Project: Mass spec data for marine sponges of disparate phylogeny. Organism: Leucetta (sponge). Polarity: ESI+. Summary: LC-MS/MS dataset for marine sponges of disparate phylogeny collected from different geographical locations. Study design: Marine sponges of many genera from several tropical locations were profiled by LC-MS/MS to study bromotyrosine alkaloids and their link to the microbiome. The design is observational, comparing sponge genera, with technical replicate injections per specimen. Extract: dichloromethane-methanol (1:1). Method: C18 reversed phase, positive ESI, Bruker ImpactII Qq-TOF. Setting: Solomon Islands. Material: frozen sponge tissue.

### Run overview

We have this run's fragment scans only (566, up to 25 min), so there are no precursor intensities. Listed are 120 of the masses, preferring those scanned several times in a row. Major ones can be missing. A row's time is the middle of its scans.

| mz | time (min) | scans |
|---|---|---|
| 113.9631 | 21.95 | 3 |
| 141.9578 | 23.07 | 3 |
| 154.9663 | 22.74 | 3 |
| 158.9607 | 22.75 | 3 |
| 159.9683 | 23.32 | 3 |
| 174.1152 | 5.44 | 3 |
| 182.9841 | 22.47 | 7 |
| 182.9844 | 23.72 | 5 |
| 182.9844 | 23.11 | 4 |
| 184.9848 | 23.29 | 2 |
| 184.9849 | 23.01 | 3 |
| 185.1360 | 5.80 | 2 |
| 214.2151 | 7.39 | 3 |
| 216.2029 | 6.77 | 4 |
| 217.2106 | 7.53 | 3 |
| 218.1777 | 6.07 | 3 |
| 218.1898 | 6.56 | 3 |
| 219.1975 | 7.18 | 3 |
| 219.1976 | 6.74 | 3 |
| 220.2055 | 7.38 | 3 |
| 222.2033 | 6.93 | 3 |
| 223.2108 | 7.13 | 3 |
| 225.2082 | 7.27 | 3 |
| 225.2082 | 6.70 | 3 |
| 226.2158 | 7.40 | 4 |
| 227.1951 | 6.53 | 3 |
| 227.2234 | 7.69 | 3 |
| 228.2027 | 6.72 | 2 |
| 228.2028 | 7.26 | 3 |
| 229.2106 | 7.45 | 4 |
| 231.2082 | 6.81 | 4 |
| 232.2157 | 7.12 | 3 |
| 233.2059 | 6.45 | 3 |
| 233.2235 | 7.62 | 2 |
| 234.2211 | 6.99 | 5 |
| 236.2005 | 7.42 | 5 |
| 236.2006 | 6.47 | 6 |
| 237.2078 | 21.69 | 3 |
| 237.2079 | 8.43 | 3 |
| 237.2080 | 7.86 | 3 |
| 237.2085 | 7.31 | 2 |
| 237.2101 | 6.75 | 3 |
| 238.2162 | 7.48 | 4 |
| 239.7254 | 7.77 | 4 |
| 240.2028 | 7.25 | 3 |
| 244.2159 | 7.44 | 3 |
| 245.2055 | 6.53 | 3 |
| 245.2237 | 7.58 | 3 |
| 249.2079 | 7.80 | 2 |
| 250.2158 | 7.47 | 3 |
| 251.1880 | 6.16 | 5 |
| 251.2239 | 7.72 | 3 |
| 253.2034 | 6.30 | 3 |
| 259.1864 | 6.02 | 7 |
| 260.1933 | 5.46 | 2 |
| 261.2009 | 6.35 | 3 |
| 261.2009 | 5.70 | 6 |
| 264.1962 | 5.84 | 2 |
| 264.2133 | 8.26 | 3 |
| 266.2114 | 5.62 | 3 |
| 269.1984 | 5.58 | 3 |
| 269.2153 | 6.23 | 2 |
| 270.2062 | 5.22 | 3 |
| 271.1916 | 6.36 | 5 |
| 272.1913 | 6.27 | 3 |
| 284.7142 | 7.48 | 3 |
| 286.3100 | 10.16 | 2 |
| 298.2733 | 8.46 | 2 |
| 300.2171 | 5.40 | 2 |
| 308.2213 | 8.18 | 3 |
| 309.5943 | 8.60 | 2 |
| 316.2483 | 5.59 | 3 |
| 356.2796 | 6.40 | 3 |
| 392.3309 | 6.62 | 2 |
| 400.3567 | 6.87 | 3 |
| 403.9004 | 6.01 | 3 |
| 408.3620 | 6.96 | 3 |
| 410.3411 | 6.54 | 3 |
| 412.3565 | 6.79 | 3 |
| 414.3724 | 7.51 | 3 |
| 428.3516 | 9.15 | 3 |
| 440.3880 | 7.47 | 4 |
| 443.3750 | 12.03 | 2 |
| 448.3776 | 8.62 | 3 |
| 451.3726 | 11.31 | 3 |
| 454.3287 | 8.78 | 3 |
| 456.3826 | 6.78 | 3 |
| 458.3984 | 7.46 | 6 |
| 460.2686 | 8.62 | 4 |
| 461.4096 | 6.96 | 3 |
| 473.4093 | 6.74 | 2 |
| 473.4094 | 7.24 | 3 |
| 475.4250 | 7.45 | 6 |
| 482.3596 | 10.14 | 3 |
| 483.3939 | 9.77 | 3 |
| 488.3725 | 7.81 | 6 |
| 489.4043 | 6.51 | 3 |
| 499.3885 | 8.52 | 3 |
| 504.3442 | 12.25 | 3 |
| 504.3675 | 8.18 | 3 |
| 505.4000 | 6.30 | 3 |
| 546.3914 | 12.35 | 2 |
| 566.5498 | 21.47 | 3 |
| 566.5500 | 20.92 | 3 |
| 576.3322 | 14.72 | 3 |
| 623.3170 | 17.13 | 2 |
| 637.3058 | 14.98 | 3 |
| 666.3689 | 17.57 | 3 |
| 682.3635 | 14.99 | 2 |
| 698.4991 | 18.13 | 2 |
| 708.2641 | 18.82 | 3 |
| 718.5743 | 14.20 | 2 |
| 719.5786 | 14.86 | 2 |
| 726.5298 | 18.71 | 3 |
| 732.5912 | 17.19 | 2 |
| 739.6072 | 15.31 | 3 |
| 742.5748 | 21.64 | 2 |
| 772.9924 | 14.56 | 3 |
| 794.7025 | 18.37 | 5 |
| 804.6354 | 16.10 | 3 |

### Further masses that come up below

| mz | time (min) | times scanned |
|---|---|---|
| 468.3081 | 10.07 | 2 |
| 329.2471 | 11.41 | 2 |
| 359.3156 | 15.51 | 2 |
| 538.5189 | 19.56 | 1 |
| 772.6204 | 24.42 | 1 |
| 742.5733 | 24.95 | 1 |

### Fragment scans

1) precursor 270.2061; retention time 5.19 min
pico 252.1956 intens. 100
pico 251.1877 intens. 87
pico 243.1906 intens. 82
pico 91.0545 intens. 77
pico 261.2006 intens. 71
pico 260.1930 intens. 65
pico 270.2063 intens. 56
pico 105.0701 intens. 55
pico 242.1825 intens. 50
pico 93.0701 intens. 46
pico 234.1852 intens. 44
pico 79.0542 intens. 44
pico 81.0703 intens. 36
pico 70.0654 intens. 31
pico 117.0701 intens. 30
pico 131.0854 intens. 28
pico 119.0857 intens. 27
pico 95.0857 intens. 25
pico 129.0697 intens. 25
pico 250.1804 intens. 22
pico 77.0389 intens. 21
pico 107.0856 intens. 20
Ion C15H28NO3+, likely [M+H]+ of C15H27NO3; structure open. Confidence 0.84.
Peak formulas, by exact mass: 70.0654 C4H8N+; 77.0389 C6H5+; 79.0542 C6H7+; 81.0703 C6H9+; 91.0545 C7H7+; 93.0701 C7H9+; 95.0857 C7H11+; 105.0701 C8H9+; 107.0856 C8H11+; 117.0701 C9H9+; 119.0857 C9H11+; 129.0697 C10H9+; 131.0854 C10H11+; 234.1852 C15H24NO+ (loss of 2 H2O); 252.1956 C15H26NO2+ (loss of H2O); 270.2063 C15H28NO3+ (precursor)

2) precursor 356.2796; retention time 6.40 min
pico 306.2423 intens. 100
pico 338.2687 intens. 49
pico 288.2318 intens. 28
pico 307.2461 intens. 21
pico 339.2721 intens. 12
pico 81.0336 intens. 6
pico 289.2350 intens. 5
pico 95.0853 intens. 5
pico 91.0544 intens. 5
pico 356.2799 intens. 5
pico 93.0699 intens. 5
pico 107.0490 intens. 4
Ion C20H38NO4+, likely [M+H]+ of C20H37NO4; structure open. Confidence 0.98.
Peak formulas, by exact mass: 81.0336 C5H5O+; 91.0544 C7H7+; 93.0699 C7H9+; 95.0853 C7H11+; 107.0490 C7H7O+; 288.2318 C19H30NO+; 306.2423 C19H32NO2+; 338.2687 C20H36NO3+ (loss of H2O); 356.2799 C20H38NO4+ (precursor)

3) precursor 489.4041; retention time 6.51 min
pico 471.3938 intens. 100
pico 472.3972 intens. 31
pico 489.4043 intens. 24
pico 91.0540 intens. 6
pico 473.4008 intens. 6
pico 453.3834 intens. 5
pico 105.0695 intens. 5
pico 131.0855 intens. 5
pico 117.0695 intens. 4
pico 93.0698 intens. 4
Tentatively 2,29-diaminotriaconta-5,9,11,14,17,20-hexaene-3,8,28-triol, CC(N)C(O)CC=CCC(O)C=CC=CCC=CCC=CCC=CCCCCCCC(O)C(C)N or a related isomer (C30H52N2O3, [M+H]+). Confidence 0.50.
Possible structures for C30H52N2O3 [M+H]+ (probability): 2,29-diaminotriaconta-5,9,11,14,17,20-hexaene-3,8,28-triol, CC(N)C(O)CC=CCC(O)C=CC=CCC=CCC=CCC=CCCCCCCC(O)C(C)N, p=0.28; 2,29-diaminotriaconta-4,8,11,14,17,20-hexaene-3,7,28-triol, CC(N)C(O)C=CCC(O)C=CCC=CCC=CCC=CCC=CCCCCCCC(O)C(C)N, p=0.11; CCCCCCC=CCCCC(CNC)C(CCN)C(CCc1ccccc1)C(C(=O)O)C(C)O, p=0.03; not listed, p=0.58
Peak formulas, by exact mass: 91.0540 C7H7+; 93.0698 C7H9+; 105.0695 C8H9+; 117.0695 C9H9+; 131.0855 C10H11+; 453.3834 C30H49N2O+ (loss of 2 H2O); 471.3938 C30H51N2O2+ (loss of H2O); 489.4043 C30H53N2O3+ (precursor)

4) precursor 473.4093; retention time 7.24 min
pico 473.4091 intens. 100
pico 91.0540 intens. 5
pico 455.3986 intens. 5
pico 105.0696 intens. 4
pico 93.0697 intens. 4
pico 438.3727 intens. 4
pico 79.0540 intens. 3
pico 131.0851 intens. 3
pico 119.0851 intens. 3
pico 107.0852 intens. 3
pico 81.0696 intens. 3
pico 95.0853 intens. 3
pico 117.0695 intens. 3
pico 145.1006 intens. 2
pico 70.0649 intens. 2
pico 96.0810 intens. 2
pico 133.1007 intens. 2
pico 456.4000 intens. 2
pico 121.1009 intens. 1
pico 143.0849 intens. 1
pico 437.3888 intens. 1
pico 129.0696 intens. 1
Tentatively Leucettamol A, CC(N)C(O)CC=CCC=CCC=CCC=CCC=CCC=CCCCCCCC(O)C(C)N or a related isomer (C30H52N2O2, [M+H]+). Confidence 0.57.
Peak formulas, by exact mass: 70.0649 C4H8N+; 79.0540 C6H7+; 81.0696 C6H9+; 91.0540 C7H7+; 93.0697 C7H9+; 95.0853 C7H11+; 96.0810 C6H10N+; 105.0696 C8H9+; 107.0852 C8H11+; 117.0695 C9H9+; 119.0851 C9H11+; 121.1009 C9H13+; 129.0696 C10H9+; 131.0851 C10H11+; 133.1007 C10H13+; 143.0849 C11H11+; 145.1006 C11H13+; 437.3888 C30H49N2+ (loss of 2 H2O); 438.3727 C30H48NO+ (loss of H2O + NH3); 455.3986 C30H51N2O+ (loss of H2O); 473.4091 C30H53N2O2+ (precursor)

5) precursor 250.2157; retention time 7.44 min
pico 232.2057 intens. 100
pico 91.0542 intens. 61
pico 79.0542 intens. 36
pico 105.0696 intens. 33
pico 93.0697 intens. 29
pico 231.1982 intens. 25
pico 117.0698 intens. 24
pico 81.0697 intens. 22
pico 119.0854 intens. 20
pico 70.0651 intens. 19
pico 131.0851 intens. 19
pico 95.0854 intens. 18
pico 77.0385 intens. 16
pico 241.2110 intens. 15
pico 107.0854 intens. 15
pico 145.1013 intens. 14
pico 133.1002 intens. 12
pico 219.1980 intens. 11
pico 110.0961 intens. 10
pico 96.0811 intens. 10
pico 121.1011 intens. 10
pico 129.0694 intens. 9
Ion C16H28NO+, likely [M+H]+ of C16H27NO; structure open. Confidence 0.91.
Peak formulas, by exact mass: 70.0651 C4H8N+; 77.0385 C6H5+; 79.0542 C6H7+; 81.0697 C6H9+; 91.0542 C7H7+; 93.0697 C7H9+; 95.0854 C7H11+; 96.0811 C6H10N+; 105.0696 C8H9+; 107.0854 C8H11+; 110.0961 C7H12N+; 117.0698 C9H9+; 119.0854 C9H11+; 121.1011 C9H13+; 129.0694 C10H9+; 131.0851 C10H11+; 133.1002 C10H13+; 232.2057 C16H26N+ (loss of H2O)

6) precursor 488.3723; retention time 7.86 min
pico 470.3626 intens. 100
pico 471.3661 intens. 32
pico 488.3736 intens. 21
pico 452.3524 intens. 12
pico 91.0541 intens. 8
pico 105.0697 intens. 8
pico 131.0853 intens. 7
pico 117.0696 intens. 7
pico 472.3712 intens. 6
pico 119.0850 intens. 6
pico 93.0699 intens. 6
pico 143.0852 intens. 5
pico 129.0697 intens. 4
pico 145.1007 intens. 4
Ion C30H50NO4+, likely [M+H]+ of C30H49NO4; structure open. Confidence 0.86.
Peak formulas, by exact mass: 91.0541 C7H7+; 93.0699 C7H9+; 105.0697 C8H9+; 117.0696 C9H9+; 119.0850 C9H11+; 129.0697 C10H9+; 131.0853 C10H11+; 143.0852 C11H11+; 145.1007 C11H13+; 452.3524 C30H46NO2+ (loss of 2 H2O); 470.3626 C30H48NO3+ (loss of H2O); 488.3736 C30H50NO4+ (precursor)

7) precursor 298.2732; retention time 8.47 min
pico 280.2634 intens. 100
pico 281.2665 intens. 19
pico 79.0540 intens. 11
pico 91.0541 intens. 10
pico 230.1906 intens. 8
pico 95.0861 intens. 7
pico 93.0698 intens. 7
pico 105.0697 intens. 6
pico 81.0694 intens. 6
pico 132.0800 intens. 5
Tentatively the lipid SPB 18:2;O2 (C18H35NO2, [M+H]+). Confidence 0.61.
Peak formulas, by exact mass: 79.0540 C6H7+; 81.0694 C6H9+; 91.0541 C7H7+; 93.0698 C7H9+; 95.0861 C7H11+; 105.0697 C8H9+; 280.2634 C18H34NO+ (loss of H2O)

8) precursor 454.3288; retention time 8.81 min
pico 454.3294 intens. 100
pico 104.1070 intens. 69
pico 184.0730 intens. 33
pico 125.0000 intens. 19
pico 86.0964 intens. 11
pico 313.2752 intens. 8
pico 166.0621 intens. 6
Probably LPC O-14:0, C22H48NO6P, as [M+H]+. Confidence 0.79.
Peak formulas, by exact mass: 86.0964 C5H12N+; 104.1070 C5H14NO+; 125.0000 C2H6O4P+; 166.0621 C5H13NO3P+; 184.0730 C5H15NO4P+; 313.2752 C19H37O3+; 454.3294 C22H49NO6P+ (precursor)

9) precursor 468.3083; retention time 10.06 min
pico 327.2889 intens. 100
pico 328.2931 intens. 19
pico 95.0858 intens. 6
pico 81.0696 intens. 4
LPE 17:0, C22H46NO7P, [M+H]+; lysophosphatidylethanolamine by its class-specific fragments.
Peak formulas, by exact mass: 81.0696 C6H9+; 95.0858 C7H11+; 327.2889 C20H39O3+

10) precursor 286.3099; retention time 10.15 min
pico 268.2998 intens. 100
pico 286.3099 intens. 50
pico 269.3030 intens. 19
Tentatively 1-aminooctadecan-4-ol, CCCCCCCCCCCCCCC(O)CCCN or a related isomer (C18H39NO, [M+H]+). Confidence 0.53.
Peak formulas, by exact mass: 268.2998 C18H38N+ (loss of H2O); 286.3099 C18H40NO+ (precursor)

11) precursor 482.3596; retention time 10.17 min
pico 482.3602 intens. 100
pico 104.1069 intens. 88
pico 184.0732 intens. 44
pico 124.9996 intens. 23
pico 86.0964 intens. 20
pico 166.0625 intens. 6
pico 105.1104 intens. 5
Lipid LPC O-16:0 (C24H52NO6P, [M+H]+), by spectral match. (ether lysophosphatidylcholine).
Peak formulas, by exact mass: 86.0964 C5H12N+; 104.1069 C5H14NO+; 124.9996 C2H6O4P+; 166.0625 C5H13NO3P+; 184.0732 C5H15NO4P+; 482.3602 C24H53NO6P+ (precursor)

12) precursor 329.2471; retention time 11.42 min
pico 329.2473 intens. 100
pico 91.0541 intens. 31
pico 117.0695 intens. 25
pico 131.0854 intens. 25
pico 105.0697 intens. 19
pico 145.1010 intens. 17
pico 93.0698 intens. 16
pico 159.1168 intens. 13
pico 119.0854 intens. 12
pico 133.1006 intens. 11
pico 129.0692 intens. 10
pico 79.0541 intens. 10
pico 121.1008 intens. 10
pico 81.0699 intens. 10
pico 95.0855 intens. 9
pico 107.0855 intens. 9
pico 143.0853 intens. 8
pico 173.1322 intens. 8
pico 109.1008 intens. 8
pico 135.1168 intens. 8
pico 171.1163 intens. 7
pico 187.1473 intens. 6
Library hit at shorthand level: FA 22:6 | C22H32O2 | [M+H]+. Compound class: fatty acid.
Peak formulas, by exact mass: 79.0541 C6H7+; 81.0699 C6H9+; 91.0541 C7H7+; 93.0698 C7H9+; 95.0855 C7H11+; 105.0697 C8H9+; 107.0855 C8H11+; 109.1008 C8H13+; 117.0695 C9H9+; 119.0854 C9H11+; 121.1008 C9H13+; 129.0692 C10H9+; 131.0854 C10H11+; 133.1006 C10H13+; 135.1168 C10H15+; 143.0853 C11H11+; 145.1010 C11H13+; 159.1168 C12H15+; 171.1163 C13H15+; 173.1322 C13H17+; 187.1473 C14H19+; 329.2473 C22H33O2+ (precursor)

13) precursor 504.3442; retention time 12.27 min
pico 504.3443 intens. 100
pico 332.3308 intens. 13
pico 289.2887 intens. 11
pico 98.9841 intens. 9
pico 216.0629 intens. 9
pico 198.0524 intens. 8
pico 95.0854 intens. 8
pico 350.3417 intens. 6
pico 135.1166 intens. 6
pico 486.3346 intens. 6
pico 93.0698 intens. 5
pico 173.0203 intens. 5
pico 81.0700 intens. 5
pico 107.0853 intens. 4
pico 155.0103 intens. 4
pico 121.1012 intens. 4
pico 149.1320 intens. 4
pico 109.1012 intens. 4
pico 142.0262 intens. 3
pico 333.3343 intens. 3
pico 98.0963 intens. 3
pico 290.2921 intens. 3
Tentatively the lipid LPE O-21:3 (C26H50NO6P, [M+H]+). Confidence 0.78.
Peak formulas, by exact mass: 81.0700 C6H9+; 93.0698 C7H9+; 95.0854 C7H11+; 98.0963 C6H12N+; 98.9841 H4O4P+; 107.0853 C8H11+; 109.1012 C8H13+; 121.1012 C9H13+; 135.1166 C10H15+; 142.0262 C2H9NO4P+; 149.1320 C11H17+; 155.0103 C3H8O5P+; 173.0203 C3H10O6P+; 198.0524 C5H13NO5P+; 216.0629 C5H15NO6P+; 289.2887 C21H37+; 332.3308 C23H42N+; 350.3417 C23H44NO+; 486.3346 C26H49NO5P+ (loss of H2O); 504.3443 C26H51NO6P+ (precursor)

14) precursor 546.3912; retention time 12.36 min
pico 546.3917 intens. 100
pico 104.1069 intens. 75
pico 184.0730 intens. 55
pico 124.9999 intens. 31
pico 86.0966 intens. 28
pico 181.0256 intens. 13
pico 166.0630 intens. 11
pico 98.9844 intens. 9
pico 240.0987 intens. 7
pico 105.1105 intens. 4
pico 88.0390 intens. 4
Tentatively the lipid LPC O-21:3 (C29H56NO6P, [M+H]+). Confidence 0.54.
Peak formulas, by exact mass: 86.0966 C5H12N+; 88.0390 C3H6NO2+; 98.9844 H4O4P+; 104.1069 C5H14NO+; 124.9999 C2H6O4P+; 166.0630 C5H13NO3P+; 181.0256 C5H10O5P+; 184.0730 C5H15NO4P+; 240.0987 C8H19NO5P+; 546.3917 C29H57NO6P+ (precursor)

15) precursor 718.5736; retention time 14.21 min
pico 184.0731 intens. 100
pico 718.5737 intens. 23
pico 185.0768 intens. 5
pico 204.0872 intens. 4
[M+H]+ of PC O-32:1, C40H80NO7P (rule-based lipid annotation). Only the total of carbons and double bonds is known.
Peak formulas, by exact mass: 184.0731 C5H15NO4P+; 718.5737 C40H81NO7P+ (precursor)

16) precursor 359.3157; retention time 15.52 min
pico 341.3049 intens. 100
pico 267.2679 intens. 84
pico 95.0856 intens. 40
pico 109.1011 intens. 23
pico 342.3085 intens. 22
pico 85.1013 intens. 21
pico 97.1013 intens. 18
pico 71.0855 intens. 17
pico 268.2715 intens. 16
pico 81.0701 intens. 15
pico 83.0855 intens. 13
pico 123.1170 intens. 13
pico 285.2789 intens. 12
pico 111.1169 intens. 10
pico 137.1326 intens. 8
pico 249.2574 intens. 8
Level 3: C21H42O4 | [M+H]+ | MG 18:0 or isomer. Branching and the place of the chain on the backbone are not determined. (monoacylglycerol).
Peak formulas, by exact mass: 71.0855 C5H11+; 81.0701 C6H9+; 83.0855 C6H11+; 85.1013 C6H13+; 95.0856 C7H11+; 97.1013 C7H13+; 109.1011 C8H13+; 111.1169 C8H15+; 123.1170 C9H15+; 137.1326 C10H17+; 249.2574 C18H33+; 267.2679 C18H35O+ (loss of C3H8O3); 285.2789 C18H37O2+ (loss of C3H6O2); 341.3049 C21H41O3+ (loss of H2O)

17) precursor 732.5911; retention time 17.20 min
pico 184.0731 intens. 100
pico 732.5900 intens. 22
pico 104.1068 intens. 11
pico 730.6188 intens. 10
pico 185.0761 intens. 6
ether phosphatidylcholine; PC O-33:1; C41H82NO7P; [M+H]+.
Peak formulas, by exact mass: 104.1068 C5H14NO+; 184.0731 C5H15NO4P+; 732.5900 C41H83NO7P+ (precursor)

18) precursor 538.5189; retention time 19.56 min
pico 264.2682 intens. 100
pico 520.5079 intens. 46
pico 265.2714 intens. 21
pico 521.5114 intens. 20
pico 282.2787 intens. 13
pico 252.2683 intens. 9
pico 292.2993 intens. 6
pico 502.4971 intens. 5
The fragments point to ceramide: Cer 18:1;O2/16:0, C34H67NO3, [M+H]+.
Peak formulas, by exact mass: 252.2683 C17H34N+; 264.2682 C18H34N+; 282.2787 C18H36NO+; 292.2993 C20H38N+; 502.4971 C34H64NO+ (loss of 2 H2O); 520.5079 C34H66NO2+ (loss of H2O)

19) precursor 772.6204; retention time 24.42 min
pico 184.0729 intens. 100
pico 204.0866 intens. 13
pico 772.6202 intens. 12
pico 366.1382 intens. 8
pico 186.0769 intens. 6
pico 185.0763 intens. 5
Level 3: PC O-36:2 | C44H86NO7P | [M+H]+.
Peak formulas, by exact mass: 184.0729 C5H15NO4P+; 772.6202 C44H87NO7P+ (precursor)

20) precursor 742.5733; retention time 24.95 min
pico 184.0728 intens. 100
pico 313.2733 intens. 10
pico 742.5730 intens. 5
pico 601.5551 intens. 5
ether phosphatidylcholine; PC O-34:3; C42H80NO7P; [M+H]+.
Peak formulas, by exact mass: 184.0728 C5H15NO4P+; 313.2733 C19H37O3+; 601.5551 C40H73O3+; 742.5730 C42H81NO7P+ (precursor)

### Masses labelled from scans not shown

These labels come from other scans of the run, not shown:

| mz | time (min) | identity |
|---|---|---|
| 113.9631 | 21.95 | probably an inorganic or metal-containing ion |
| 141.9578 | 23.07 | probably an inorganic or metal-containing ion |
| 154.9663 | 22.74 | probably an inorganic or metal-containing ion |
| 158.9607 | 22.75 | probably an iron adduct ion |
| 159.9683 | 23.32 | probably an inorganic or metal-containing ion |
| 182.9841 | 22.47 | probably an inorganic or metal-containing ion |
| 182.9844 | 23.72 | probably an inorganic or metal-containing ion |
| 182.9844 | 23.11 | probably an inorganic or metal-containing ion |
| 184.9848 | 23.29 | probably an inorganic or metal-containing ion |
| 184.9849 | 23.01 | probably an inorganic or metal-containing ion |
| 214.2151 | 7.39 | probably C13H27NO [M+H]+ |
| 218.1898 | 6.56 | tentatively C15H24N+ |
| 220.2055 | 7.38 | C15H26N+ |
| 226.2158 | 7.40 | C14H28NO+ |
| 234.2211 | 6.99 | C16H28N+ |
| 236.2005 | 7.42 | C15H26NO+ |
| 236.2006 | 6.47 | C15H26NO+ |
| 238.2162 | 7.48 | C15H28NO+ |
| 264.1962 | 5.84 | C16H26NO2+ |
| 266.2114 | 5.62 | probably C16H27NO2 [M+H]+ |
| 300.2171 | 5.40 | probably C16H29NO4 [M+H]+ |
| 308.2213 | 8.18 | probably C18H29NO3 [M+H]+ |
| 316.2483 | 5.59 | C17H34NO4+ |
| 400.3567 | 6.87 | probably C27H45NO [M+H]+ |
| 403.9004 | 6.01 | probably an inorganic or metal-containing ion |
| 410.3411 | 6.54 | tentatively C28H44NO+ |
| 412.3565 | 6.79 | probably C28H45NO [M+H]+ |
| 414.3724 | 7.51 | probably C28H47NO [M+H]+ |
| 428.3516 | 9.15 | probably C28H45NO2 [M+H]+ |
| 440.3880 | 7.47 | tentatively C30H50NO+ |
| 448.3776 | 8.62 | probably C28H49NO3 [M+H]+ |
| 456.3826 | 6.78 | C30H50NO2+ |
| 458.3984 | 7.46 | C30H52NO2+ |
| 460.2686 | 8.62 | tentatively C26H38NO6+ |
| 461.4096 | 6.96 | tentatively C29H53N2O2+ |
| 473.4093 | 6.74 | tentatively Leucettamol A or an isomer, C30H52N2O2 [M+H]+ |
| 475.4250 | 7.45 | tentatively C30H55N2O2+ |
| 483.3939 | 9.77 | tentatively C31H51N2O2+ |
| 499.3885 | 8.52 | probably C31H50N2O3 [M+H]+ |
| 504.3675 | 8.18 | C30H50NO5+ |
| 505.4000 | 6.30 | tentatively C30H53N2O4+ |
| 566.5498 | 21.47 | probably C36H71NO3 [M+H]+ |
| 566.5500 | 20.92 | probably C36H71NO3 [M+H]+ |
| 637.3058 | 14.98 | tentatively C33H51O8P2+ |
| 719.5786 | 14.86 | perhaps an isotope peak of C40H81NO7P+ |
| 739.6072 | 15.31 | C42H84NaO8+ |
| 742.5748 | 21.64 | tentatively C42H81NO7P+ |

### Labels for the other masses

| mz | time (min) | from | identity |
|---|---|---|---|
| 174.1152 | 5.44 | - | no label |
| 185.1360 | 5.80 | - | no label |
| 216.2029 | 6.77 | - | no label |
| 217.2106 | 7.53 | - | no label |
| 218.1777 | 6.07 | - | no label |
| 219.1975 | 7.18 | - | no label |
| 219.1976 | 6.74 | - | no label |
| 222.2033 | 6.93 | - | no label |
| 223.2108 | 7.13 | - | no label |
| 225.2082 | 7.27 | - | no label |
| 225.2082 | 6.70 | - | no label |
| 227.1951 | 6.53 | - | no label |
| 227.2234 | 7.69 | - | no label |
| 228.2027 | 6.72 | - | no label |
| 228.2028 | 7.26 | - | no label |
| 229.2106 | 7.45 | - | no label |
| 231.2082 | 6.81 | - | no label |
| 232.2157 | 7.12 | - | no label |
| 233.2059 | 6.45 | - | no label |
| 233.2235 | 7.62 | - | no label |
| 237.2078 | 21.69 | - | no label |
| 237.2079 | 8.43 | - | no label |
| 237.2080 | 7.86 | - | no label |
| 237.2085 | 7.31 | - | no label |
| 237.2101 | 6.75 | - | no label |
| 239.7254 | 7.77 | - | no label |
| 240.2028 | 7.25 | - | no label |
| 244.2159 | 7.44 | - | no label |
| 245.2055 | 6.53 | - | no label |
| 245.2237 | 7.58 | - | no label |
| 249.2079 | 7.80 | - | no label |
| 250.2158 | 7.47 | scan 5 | probably C16H27NO [M+H]+ |
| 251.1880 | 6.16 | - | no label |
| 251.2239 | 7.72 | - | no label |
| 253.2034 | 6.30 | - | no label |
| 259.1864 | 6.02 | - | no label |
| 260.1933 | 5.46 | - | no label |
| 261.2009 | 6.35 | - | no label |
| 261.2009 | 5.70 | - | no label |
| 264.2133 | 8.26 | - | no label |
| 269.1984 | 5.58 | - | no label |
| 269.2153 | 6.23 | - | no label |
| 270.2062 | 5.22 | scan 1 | probably C15H27NO3 [M+H]+ |
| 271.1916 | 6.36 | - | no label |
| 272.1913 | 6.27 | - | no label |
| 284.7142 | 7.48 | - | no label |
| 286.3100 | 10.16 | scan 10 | tentatively 1-aminooctadecan-4-ol or an isomer, C18H39NO [M+H]+ |
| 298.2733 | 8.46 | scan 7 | tentatively SPB 18:2;O2, C18H35NO2 [M+H]+ |
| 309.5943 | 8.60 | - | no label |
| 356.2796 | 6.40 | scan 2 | probably C20H37NO4 [M+H]+ |
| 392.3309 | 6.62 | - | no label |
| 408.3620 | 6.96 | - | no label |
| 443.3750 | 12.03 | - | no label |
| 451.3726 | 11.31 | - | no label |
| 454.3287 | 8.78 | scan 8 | likely LPC O-14:0, C22H48NO6P [M+H]+ |
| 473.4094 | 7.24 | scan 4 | tentatively Leucettamol A or an isomer, C30H52N2O2 [M+H]+ |
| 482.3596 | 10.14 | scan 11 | putatively LPC O-16:0, C24H52NO6P [M+H]+ |
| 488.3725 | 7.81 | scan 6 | probably C30H49NO4 [M+H]+ |
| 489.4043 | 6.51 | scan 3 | tentatively 2,29-diaminotriaconta-5,9,11,14,17,20-hexaene-3,8,28-triol or an isomer, C30H52N2O3 [M+H]+ |
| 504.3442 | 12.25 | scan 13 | tentatively LPE O-21:3, C26H50NO6P [M+H]+ |
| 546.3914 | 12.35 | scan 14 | tentatively LPC O-21:3, C29H56NO6P [M+H]+ |
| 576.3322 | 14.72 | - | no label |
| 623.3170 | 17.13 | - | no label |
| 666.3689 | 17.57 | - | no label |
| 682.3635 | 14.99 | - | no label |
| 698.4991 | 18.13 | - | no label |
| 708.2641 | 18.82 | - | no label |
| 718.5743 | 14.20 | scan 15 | PC O-32:1, C40H80NO7P [M+H]+ |
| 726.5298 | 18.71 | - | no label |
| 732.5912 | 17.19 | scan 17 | PC O-33:1, C41H82NO7P [M+H]+ |
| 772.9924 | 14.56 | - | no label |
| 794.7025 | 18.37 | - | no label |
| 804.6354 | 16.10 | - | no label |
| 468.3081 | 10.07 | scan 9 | LPE 17:0, C22H46NO7P [M+H]+ |
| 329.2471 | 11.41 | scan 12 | putatively FA 22:6, C22H32O2 [M+H]+ |
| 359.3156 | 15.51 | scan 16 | tentatively MG 18:0 or an isomer, C21H42O4 [M+H]+ |
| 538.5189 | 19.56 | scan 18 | Cer 18:1;O2/16:0, C34H67NO3 [M+H]+ |
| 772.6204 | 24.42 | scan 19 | PC O-36:2, C44H86NO7P [M+H]+ |
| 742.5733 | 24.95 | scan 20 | PC O-34:3, C42H80NO7P [M+H]+ |

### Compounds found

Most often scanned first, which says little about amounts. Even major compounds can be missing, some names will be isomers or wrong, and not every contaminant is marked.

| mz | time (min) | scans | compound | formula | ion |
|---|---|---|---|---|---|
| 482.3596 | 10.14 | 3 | putatively LPC O-16:0 | C24H52NO6P | [M+H]+ |
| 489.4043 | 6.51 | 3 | tentatively 2,29-diaminotriaconta-5,9,11,14,17,20-hexaene-3,8,28-triol or an isomer | C30H52N2O3 | [M+H]+ |
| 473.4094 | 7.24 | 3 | tentatively Leucettamol A or an isomer | C30H52N2O2 | [M+H]+ |
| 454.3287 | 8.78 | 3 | likely LPC O-14:0 | C22H48NO6P | [M+H]+ |
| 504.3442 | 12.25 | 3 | tentatively LPE O-21:3 | C26H50NO6P | [M+H]+ |
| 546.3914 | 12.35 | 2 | tentatively LPC O-21:3 | C29H56NO6P | [M+H]+ |
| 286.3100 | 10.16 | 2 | tentatively 1-aminooctadecan-4-ol or an isomer | C18H39NO | [M+H]+ |
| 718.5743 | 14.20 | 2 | PC O-32:1 | C40H80NO7P | [M+H]+ |
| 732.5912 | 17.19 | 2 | PC O-33:1 | C41H82NO7P | [M+H]+ |
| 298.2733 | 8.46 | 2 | tentatively SPB 18:2;O2 | C18H35NO2 | [M+H]+ |
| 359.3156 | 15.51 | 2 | tentatively MG 18:0 or an isomer | C21H42O4 | [M+H]+ |
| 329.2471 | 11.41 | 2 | putatively FA 22:6 | C22H32O2 | [M+H]+ |
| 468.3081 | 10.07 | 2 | LPE 17:0 | C22H46NO7P | [M+H]+ |
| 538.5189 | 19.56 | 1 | Cer 18:1;O2/16:0 | C34H67NO3 | [M+H]+ |
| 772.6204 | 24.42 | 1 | PC O-36:2 | C44H86NO7P | [M+H]+ |
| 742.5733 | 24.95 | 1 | PC O-34:3 | C42H80NO7P | [M+H]+ |